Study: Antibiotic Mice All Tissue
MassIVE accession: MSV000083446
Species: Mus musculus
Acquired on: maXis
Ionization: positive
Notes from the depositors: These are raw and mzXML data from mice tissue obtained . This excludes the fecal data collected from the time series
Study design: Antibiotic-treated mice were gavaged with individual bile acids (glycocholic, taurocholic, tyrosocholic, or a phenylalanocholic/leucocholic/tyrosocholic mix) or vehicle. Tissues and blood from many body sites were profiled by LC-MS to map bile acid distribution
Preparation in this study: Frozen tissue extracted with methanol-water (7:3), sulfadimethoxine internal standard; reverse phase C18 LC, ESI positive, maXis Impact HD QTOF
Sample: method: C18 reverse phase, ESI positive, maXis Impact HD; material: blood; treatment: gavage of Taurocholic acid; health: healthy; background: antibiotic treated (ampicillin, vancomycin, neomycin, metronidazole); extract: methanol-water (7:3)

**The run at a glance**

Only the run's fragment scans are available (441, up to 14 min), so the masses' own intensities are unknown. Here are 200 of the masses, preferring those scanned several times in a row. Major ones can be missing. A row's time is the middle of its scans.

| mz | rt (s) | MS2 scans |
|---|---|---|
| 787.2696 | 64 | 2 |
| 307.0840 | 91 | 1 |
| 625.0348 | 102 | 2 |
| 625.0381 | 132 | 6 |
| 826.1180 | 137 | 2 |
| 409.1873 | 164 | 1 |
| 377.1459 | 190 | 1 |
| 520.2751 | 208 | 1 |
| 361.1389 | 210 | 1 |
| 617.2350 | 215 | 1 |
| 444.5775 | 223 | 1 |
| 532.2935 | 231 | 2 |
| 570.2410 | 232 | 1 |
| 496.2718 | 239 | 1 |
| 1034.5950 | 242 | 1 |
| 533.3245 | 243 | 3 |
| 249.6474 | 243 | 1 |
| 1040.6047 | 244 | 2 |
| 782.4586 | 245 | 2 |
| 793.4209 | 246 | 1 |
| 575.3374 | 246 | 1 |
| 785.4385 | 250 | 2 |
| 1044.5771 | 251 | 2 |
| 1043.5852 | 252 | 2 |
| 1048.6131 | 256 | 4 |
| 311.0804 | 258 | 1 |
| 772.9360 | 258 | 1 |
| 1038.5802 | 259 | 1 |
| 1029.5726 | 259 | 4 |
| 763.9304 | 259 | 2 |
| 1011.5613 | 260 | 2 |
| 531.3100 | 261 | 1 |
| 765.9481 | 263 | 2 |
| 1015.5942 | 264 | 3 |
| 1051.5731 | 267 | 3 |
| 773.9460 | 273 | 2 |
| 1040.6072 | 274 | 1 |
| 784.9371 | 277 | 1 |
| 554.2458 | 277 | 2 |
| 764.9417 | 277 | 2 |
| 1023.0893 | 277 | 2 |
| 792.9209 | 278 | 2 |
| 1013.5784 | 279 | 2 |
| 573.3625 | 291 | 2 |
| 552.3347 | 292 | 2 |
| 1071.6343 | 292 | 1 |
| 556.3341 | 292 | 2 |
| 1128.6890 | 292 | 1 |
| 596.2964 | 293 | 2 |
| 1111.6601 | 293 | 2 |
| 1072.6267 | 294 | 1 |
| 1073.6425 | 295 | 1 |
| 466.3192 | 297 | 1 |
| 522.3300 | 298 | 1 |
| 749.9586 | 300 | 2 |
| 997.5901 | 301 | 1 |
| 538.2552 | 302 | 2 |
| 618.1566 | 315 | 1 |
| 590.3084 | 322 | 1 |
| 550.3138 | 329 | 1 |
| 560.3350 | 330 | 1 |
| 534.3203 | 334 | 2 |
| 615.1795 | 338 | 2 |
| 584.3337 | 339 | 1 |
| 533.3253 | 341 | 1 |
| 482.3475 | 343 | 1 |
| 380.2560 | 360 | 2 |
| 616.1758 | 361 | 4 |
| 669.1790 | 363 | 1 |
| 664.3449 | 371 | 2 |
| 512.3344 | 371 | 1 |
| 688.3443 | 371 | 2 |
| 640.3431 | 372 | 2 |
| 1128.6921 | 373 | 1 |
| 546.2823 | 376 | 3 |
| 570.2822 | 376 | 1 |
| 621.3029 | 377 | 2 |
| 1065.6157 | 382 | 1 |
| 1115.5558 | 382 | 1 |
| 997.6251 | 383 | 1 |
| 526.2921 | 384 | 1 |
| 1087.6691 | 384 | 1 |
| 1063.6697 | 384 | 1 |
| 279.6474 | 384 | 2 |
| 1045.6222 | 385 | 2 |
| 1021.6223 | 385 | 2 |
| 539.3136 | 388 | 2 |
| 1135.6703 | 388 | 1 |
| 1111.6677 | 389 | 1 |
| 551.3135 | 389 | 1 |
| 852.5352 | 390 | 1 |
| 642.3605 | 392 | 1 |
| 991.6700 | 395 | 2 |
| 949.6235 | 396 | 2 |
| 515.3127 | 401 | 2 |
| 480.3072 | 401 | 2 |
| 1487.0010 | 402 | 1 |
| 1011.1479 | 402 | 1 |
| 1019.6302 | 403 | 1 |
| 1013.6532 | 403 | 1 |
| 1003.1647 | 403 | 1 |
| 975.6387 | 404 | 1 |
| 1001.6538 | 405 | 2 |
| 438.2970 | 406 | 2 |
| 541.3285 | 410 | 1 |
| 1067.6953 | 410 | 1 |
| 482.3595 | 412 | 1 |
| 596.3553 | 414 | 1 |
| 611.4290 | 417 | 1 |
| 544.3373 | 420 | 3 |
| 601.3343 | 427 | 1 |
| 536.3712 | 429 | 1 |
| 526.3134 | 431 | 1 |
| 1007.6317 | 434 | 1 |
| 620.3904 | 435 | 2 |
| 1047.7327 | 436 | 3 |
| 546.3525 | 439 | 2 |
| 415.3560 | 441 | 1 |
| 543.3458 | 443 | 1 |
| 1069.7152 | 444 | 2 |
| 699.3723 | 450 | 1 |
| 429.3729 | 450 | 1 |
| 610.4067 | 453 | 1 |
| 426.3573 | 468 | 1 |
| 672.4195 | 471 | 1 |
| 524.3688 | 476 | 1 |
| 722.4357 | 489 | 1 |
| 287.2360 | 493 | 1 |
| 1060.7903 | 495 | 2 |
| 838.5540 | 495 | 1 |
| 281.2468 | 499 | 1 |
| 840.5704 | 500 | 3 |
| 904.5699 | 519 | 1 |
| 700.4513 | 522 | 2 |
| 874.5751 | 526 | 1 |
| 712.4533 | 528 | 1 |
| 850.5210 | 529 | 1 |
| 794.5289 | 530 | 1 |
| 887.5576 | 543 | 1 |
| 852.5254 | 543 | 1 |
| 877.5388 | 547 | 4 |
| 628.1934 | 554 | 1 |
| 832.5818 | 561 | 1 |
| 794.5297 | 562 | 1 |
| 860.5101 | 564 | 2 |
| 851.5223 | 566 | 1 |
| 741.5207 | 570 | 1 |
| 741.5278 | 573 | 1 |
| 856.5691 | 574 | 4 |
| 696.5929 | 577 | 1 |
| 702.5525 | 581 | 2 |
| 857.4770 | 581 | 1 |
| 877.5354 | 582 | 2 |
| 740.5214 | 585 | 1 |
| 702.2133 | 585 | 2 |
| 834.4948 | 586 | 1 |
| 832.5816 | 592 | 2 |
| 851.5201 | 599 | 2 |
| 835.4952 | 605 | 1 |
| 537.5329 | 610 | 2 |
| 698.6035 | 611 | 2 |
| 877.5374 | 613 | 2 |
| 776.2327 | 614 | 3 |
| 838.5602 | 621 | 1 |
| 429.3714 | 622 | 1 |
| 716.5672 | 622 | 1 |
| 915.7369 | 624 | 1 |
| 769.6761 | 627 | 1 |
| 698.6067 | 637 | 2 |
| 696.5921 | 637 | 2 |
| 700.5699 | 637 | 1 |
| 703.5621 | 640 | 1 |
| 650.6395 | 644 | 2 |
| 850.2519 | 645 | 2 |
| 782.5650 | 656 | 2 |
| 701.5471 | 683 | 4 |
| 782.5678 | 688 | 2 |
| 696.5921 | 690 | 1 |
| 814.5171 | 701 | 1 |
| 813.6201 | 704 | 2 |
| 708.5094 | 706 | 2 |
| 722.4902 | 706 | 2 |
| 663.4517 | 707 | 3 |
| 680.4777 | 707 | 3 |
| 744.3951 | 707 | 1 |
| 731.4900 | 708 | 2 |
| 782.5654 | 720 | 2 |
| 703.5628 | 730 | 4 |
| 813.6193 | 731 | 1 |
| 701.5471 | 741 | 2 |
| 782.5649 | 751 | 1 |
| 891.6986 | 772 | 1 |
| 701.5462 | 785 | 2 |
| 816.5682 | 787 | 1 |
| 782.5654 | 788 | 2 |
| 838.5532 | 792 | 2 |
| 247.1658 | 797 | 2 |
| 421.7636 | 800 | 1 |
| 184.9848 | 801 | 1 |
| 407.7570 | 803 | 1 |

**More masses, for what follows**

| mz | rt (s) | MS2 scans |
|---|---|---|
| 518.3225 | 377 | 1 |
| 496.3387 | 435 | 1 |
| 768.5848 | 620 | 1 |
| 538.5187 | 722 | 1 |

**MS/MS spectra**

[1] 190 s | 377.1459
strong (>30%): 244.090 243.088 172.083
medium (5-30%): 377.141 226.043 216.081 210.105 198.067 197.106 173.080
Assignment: [M+H]+ of C17H20N4O6, probably Riboflavin, Cc1cc2nc3c(=O)[nH]c(=O)nc-3n(CC(O)C(O)C(O)CO)c2cc1C. Likely class: Pteridines and derivatives. A better scan would help confirm this.
Possible structures for C17H20N4O6 [M+H]+ (probability):
  Riboflavin, Cc1cc2nc3c(=O)[nH]c(=O)nc-3n(CC(O)C(O)C(O)CO)c2cc1C (73%)
  Cc1cc2nc(-c3nnco3)c(=O)n(CC(O)C(O)C(O)CO)c2cc1C (6%)
  Cc1cc2nc3[nH]c(=O)n(CC(O)C(O)C(O)CO)c(=O)c3nc2cc1C (5%)
  Cc1cccc2c1nc1c(=O)n(C)c(=O)nc-1n2CC(O)C(O)C(O)CO (3%)
  none of these (13%)
Assigned peaks:
  173.080 C8H13O4+
  197.106 C13H13N2+
  198.067 C11H8N3O+
  216.081 C16H10N+
  243.088 C12H11N4O2+ from *n1c2nc(=O)[nH]c(=O)c-2nc2cc(C)c(C)cc21
  377.141 precursor

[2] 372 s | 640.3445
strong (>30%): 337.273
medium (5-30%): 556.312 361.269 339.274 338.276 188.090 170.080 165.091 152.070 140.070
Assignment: [M+H]+ of C29H54NO12P; a weak lead is Hexosyl LPE 18:2, CCCCCC=CCC=CCCCCCCCC(=O)OC(CO)COP(=O)(O)OCCNC1OC(CO)C(O)C(O)C1O or something close to it. Likely class: Glycerophospholipids.
Possible structures for C29H54NO12P [M+H]+ (probability):
  CCCCCC=CCC=CCCCCCCCC(=O)OCC(O)COP(=O)(O)OCCNCC1(O)OCC(O)C(O)C1O (23%)
  Hexosyl LPE 18:2, CCCCCC=CCC=CCCCCCCCC(=O)OC(CO)COP(=O)(O)OCCNC1OC(CO)C(O)C(O)C1O (23%)
  CCCCCC=CCC=CCCCCCCCC(=O)OC(CO)COP(=O)(O)OCCNCC1(O)OCC(O)C(O)C1O (16%)
  none of these (38%)
Assigned peaks:
  140.070 C7H10NO2+
  152.070 C8H10NO2+
  165.091 C10H13O2+
  170.080 C8H12NO3+
  337.273 C21H37O3+

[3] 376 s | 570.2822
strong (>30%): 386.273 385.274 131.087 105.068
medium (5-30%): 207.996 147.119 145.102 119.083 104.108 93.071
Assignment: Probably LPS 22:6, C28H44NO9P, as [M+H]+. A better scan would help confirm this.
Assigned peaks:
  104.108 C5H14NO+
  385.274 C25H37O3+

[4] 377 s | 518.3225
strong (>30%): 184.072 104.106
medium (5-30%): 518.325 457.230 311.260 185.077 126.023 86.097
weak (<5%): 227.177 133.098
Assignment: Level 3: LPC 18:3 | C26H48NO7P | [M+H]+. Double-bond position and branching are not determined.
Assigned peaks:
  86.097 C5H12N+
  104.106 C5H14NO+
  518.325 precursor

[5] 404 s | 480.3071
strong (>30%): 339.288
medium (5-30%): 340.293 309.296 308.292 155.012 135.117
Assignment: Level 3: LPE 18:1 | C23H46NO7P | [M+H]+. The chain is known only by its carbons and double bonds.
Assigned peaks:
  135.117 C10H15+
  339.288 C21H39O3+

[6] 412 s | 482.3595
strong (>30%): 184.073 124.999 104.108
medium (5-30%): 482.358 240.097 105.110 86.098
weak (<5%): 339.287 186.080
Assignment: Tentative: LPC O-16:0 (C24H52NO6P, [M+H]+). Branching and the place of the chain on the backbone are not determined. Class: ether lysophosphatidylcholine.
Assigned peaks:
  104.108 C5H14NO+
  124.999 C2H6O4P+
  482.358 precursor

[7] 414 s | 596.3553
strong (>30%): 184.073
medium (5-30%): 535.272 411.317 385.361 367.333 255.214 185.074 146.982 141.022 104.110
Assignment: A weak lead: PC 20:1;O2, C28H54NO10P, [M+H]+.

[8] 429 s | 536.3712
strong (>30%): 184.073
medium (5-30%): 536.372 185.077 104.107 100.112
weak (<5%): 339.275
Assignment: Lipid: LPC 19:1 (C27H54NO7P, [M+H]+). The chain is known only by its carbons and double bonds.
Assigned peaks:
  100.112 C6H14N+
  104.107 C5H14NO+
  536.372 precursor

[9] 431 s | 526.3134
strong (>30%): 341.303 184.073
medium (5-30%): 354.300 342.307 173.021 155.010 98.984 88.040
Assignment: A weak lead: LPS 18:0, C24H48NO9P, [M+H]+.
Assigned peaks:
  88.040 C3H6NO2+
  98.984 H4O4P+
  155.010 C3H8O5P+
  173.021 C3H10O6P+
  341.303 C21H41O3+
  354.300 C21H40NO3+

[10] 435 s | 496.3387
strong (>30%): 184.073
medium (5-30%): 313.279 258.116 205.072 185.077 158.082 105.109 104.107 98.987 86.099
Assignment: LPC 16:0, C24H50NO7P, [M+H]+; lysophosphatidylcholine by its class-specific fragments. The spectrum gives chain length, not branching or attachment site.
Assigned peaks:
  104.107 C5H14NO+

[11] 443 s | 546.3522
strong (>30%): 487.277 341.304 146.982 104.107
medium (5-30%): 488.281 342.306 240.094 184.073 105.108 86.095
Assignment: Level 3: C26H54NO7P | [M+Na]+ | LPC 18:0 or isomer. Belongs to lysophosphatidylcholine.
Assigned peaks:
  104.107 C5H14NO+
  146.982 C2H5NaO4P+
  341.304 C21H41O3+
  487.277 C23H45NaO7P+

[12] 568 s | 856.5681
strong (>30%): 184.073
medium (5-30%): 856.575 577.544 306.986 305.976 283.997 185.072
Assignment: C46H83NO11P+; most likely C46H82NO11P as [M+H]+. No structure assigned.
Assigned peaks:
  305.976 C9H7O10P+•
  856.575 precursor

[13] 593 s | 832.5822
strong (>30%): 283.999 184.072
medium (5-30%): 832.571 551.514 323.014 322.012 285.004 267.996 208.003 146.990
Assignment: Level 3: PC 40:7 | C48H82NO8P | [M+H]+.

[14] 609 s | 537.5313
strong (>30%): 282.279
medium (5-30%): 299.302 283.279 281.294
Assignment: [M+H]+ of C34H68N2O2; a weak lead is N-[2-(hexadecanoylamino)ethyl]hexadecanamide, CCCCCCCCCCCCCCCC(=O)NCCNC(=O)CCCCCCCCCCCCCCC or something close to it. Likely class: Fatty Acyls.
Assigned peaks:
  281.294 C18H37N2+
  282.279 C18H36NO+

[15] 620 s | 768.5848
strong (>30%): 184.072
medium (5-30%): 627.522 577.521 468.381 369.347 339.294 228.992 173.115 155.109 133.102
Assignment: Lipid: PC O-36:4 (C44H82NO7P, [M+H]+).
Assigned peaks:
  133.102 C10H13+
  468.381 C24H55NO5P+
  577.521 C37H69O4+

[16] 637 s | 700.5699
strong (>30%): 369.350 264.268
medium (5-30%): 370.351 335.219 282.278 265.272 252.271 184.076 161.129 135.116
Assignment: Level 3: HexCer 18:1;O2/16:0 | C40H77NO8 | [M+H]+.
Assigned peaks:
  135.116 C10H15+
  264.268 C18H34N+
  282.278 C18H36NO+
  369.350 C27H45+

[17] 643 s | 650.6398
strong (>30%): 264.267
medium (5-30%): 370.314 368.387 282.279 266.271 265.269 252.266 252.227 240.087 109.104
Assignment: Cer 18:1;O2/24:0, C42H83NO3, [M+H]+; ceramide by its class-specific fragments.
Assigned peaks:
  264.267 C18H34N+
  282.279 C18H36NO+
  368.387 C24H50NO+

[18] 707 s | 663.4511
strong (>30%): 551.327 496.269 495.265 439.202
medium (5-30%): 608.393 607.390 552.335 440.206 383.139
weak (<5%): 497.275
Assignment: Putatively Tris(2,4-di-tert-butylphenyl)phosphate (C42H63O4P, [M+H]+): CC(C)(C)c1ccc(OP(=O)(Oc2ccc(C(C)(C)C)cc2C(C)(C)C)Oc2ccc(C(C)(C)C)cc2C(C)(C)C)c(C(C)(C)C)c1. Compound class: Organic acids and derivatives > Organic phosphoric acids and derivatives.
Assigned peaks:
  383.139 C22H24O4P+
  439.202 C26H32O4P+
  495.265 C30H40O4P+
  551.327 C34H48O4P+
  552.335 C34H49O4P+•
  607.390 C38H56O4P+

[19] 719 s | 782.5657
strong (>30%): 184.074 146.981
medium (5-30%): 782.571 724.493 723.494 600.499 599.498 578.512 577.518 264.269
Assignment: Lipid PC 34:1 (C42H82NO8P, [M+Na]+); chains and positions are not fixed.
Assigned peaks:
  146.981 C2H5NaO4P+
  264.269 C18H34N+
  599.498 C37H68NaO4+
  723.494 C39H73NaO8P+
  782.571 precursor

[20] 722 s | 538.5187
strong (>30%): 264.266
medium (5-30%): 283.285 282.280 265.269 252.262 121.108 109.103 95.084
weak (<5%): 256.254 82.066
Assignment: ceramide; Cer 18:1;O2/16:0; C34H67NO3; [M+H]+. Double-bond positions are not determined.
Assigned peaks:
  282.280 C18H36NO+

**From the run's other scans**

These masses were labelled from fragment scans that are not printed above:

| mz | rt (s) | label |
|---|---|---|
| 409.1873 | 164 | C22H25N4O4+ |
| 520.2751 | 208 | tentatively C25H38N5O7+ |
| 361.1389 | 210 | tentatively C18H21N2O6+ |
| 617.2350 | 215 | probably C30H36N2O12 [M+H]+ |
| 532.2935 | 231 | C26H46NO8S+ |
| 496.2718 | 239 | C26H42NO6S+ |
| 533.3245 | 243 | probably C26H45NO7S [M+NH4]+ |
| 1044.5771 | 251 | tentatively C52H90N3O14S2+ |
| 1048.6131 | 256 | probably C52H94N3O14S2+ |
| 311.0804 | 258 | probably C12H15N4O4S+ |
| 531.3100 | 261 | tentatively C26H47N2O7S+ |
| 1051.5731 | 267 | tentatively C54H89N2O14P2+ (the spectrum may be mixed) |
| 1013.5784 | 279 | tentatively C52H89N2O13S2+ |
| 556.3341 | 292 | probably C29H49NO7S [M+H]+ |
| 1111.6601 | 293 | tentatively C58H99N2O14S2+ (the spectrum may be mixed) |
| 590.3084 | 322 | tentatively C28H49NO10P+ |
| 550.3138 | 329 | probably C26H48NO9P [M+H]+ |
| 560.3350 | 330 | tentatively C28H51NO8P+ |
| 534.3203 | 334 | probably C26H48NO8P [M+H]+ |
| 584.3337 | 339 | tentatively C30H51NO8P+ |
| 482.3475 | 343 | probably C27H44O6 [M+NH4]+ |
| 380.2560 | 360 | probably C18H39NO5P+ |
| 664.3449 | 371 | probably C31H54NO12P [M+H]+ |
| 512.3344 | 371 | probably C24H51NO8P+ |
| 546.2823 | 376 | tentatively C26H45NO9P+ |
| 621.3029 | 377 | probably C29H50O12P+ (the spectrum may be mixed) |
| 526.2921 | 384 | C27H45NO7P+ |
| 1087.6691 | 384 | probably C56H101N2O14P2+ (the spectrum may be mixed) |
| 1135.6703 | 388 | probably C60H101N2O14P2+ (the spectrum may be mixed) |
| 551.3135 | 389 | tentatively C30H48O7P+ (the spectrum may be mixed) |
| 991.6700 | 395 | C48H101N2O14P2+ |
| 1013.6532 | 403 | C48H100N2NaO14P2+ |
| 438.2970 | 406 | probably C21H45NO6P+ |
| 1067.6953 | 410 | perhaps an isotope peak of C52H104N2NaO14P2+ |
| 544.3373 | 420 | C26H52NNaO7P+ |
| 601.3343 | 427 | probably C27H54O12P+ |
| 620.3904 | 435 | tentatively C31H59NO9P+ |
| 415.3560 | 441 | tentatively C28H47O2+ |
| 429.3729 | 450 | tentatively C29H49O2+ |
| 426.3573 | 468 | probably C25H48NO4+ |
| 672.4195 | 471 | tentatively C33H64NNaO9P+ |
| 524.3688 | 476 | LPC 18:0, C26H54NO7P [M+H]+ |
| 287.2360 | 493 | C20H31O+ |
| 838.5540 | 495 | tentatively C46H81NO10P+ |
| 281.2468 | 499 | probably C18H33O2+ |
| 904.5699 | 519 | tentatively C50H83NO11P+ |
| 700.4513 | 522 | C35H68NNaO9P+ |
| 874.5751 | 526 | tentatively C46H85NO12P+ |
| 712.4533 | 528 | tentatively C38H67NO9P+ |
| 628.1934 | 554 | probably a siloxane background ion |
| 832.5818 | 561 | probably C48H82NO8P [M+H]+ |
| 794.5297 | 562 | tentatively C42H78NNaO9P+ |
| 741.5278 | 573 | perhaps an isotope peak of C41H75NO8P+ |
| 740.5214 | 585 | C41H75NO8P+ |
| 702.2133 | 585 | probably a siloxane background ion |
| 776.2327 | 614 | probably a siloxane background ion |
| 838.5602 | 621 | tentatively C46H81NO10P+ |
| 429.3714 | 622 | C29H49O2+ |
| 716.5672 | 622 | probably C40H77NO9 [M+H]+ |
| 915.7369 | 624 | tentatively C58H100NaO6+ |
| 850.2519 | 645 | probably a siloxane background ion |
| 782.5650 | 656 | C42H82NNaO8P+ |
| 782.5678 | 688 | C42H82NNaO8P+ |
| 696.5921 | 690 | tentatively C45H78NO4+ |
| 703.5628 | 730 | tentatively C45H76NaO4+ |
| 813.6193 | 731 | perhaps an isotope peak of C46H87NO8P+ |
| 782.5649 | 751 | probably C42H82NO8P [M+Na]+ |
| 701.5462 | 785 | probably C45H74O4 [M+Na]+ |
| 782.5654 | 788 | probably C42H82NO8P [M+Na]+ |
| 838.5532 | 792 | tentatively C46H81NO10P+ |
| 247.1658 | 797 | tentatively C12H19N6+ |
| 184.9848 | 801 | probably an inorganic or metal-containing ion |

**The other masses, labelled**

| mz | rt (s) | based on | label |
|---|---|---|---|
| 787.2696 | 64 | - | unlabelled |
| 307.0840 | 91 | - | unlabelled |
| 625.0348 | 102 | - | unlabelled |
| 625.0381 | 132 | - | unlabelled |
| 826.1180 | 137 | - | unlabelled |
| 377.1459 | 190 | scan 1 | likely Riboflavin, C17H20N4O6 [M+H]+ |
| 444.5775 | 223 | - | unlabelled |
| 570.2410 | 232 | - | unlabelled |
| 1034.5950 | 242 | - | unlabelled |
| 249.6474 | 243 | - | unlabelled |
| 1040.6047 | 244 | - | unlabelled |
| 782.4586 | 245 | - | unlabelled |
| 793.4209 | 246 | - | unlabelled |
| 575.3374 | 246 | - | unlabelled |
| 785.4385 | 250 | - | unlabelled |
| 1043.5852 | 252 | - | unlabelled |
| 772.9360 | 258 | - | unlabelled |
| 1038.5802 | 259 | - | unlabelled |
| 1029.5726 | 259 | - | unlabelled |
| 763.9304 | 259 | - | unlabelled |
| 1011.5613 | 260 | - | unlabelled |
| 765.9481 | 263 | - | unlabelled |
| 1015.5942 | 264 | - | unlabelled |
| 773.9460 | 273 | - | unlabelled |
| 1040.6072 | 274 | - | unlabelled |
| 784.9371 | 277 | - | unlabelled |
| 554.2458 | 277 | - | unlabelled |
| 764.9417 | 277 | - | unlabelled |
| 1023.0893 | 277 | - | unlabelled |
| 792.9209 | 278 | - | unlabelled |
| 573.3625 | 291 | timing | probably [M+NH4]+ of the molecule that gives 556.3341 (C29H49NO7S) |
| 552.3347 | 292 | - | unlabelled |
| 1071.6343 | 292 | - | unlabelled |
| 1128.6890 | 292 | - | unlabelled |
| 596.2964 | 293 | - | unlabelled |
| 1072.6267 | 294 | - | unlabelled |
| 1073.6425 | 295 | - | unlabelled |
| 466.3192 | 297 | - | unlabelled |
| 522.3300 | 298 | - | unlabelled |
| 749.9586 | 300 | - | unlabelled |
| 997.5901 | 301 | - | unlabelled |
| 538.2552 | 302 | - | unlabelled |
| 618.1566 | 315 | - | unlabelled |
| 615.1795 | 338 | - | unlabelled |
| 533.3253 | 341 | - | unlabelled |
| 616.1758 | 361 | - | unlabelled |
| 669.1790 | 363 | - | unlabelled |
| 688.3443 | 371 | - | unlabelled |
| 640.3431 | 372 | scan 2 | tentatively Hexosyl LPE 18:2 or an isomer, C29H54NO12P [M+H]+ |
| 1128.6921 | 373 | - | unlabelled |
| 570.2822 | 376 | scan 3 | likely LPS 22:6, C28H44NO9P [M+H]+ |
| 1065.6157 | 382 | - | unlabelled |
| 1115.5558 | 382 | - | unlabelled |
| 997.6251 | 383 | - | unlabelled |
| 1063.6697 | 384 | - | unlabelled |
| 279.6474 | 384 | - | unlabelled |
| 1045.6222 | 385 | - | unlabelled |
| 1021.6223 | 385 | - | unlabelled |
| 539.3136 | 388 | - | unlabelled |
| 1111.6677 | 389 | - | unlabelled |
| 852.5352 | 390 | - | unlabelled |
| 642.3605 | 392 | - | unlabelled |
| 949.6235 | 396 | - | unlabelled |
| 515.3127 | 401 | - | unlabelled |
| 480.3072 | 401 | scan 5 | LPE 18:1, C23H46NO7P [M+H]+ |
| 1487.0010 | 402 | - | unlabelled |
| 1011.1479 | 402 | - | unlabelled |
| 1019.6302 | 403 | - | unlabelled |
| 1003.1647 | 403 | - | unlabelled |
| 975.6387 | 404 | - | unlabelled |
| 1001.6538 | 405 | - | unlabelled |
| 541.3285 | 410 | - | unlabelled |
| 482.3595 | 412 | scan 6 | tentatively LPC O-16:0 or an isomer, C24H52NO6P [M+H]+ |
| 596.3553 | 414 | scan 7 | tentatively PC 20:1;O2, C28H54NO10P [M+H]+ |
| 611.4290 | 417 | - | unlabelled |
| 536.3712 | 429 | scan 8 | LPC 19:1, C27H54NO7P [M+H]+ |
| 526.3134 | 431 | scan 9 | tentatively LPS 18:0, C24H48NO9P [M+H]+ |
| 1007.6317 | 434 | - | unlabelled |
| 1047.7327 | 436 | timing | probably [2M+H]+ of the molecule that gives 546.3525 (tentatively LPC 18:0 or an isomer) |
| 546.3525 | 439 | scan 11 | tentatively LPC 18:0 or an isomer, C26H54NO7P [M+Na]+ |
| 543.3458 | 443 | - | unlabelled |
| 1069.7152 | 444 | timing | probably [2M+Na]+ of the molecule that gives 546.3525 (tentatively LPC 18:0 or an isomer) |
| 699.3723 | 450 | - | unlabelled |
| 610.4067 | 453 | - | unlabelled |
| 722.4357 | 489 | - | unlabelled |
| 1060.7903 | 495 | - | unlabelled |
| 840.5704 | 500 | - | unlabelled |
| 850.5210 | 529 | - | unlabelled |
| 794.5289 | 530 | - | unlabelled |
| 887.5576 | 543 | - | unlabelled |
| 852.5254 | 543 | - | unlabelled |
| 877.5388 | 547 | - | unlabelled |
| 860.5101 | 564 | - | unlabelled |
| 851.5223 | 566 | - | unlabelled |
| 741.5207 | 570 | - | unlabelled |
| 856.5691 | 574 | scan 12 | probably C46H82NO11P [M+H]+ |
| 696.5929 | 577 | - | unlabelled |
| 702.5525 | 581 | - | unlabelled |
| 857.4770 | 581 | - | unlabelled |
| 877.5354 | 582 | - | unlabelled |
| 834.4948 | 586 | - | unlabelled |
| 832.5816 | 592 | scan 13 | PC 40:7, C48H82NO8P [M+H]+ |
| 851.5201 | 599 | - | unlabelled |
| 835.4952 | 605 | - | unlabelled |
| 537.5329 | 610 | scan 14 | tentatively N-[2-(hexadecanoylamino)ethyl]hexadecanamide or an isomer, C34H68N2O2 [M+H]+, usually a lab contaminant |
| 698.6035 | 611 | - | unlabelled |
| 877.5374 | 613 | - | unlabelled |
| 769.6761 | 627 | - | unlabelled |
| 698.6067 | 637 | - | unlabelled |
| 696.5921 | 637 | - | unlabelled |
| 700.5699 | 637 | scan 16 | HexCer 18:1;O2/16:0, C40H77NO8 [M+H]+ |
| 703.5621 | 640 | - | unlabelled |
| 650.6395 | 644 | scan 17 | Cer 18:1;O2/24:0, C42H83NO3 [M+H]+ |
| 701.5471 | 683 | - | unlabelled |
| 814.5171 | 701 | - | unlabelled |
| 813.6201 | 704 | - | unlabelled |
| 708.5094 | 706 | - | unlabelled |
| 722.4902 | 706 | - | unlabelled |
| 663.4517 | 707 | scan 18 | putatively Tris(2,4-di-tert-butylphenyl)phosphate, C42H63O4P [M+H]+, usually a lab contaminant |
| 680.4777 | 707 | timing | probably [M+NH4]+ of the molecule that gives 663.4517 (putatively Tris(2,4-di-tert-butylphenyl)phosphate), usually a lab contaminant |
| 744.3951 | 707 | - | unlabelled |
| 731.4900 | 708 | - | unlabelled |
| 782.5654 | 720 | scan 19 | PC 34:1, C42H82NO8P [M+Na]+ |
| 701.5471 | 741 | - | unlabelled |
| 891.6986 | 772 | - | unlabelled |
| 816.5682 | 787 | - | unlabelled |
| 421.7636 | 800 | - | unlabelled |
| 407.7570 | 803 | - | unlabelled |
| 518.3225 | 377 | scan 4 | LPC 18:3, C26H48NO7P [M+H]+ |
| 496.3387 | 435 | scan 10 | LPC 16:0, C24H50NO7P [M+H]+ |
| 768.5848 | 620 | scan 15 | PC O-36:4, C44H82NO7P [M+H]+ |
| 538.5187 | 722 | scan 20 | Cer 18:1;O2/16:0, C34H67NO3 [M+H]+ |

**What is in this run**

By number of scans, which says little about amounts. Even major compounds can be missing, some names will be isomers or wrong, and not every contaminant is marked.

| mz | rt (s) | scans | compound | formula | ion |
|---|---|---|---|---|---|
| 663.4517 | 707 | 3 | putatively Tris(2,4-di-tert-butylphenyl)phosphate, usually a lab contaminant | C42H63O4P | [M+H]+ |
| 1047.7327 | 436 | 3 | tentatively LPC 18:0 or an isomer | C26H54NO7P | probably [2M+H]+ |
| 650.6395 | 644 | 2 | Cer 18:1;O2/24:0 | C42H83NO3 | [M+H]+ |
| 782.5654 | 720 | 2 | PC 34:1 | C42H82NO8P | [M+Na]+ |
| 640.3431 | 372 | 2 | tentatively Hexosyl LPE 18:2 or an isomer | C29H54NO12P | [M+H]+ |
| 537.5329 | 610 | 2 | tentatively N-[2-(hexadecanoylamino)ethyl]hexadecanamide or an isomer, usually a lab contaminant | C34H68N2O2 | [M+H]+ |
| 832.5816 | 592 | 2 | PC 40:7 | C48H82NO8P | [M+H]+ |
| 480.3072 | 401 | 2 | LPE 18:1 | C23H46NO7P | [M+H]+ |
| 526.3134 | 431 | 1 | tentatively LPS 18:0 | C24H48NO9P | [M+H]+ |
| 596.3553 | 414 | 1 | tentatively PC 20:1;O2 | C28H54NO10P | [M+H]+ |
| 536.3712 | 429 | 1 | LPC 19:1 | C27H54NO7P | [M+H]+ |
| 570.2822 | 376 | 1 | likely LPS 22:6 | C28H44NO9P | [M+H]+ |
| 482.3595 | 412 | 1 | tentatively LPC O-16:0 or an isomer | C24H52NO6P | [M+H]+ |
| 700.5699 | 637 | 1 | HexCer 18:1;O2/16:0 | C40H77NO8 | [M+H]+ |
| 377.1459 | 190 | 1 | likely Riboflavin | C17H20N4O6 | [M+H]+ |
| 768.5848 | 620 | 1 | PC O-36:4 | C44H82NO7P | [M+H]+ |
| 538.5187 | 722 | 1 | Cer 18:1;O2/16:0 | C34H67NO3 | [M+H]+ |
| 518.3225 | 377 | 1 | LPC 18:3 | C26H48NO7P | [M+H]+ |
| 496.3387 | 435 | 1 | LPC 16:0 | C24H50NO7P | [M+H]+ |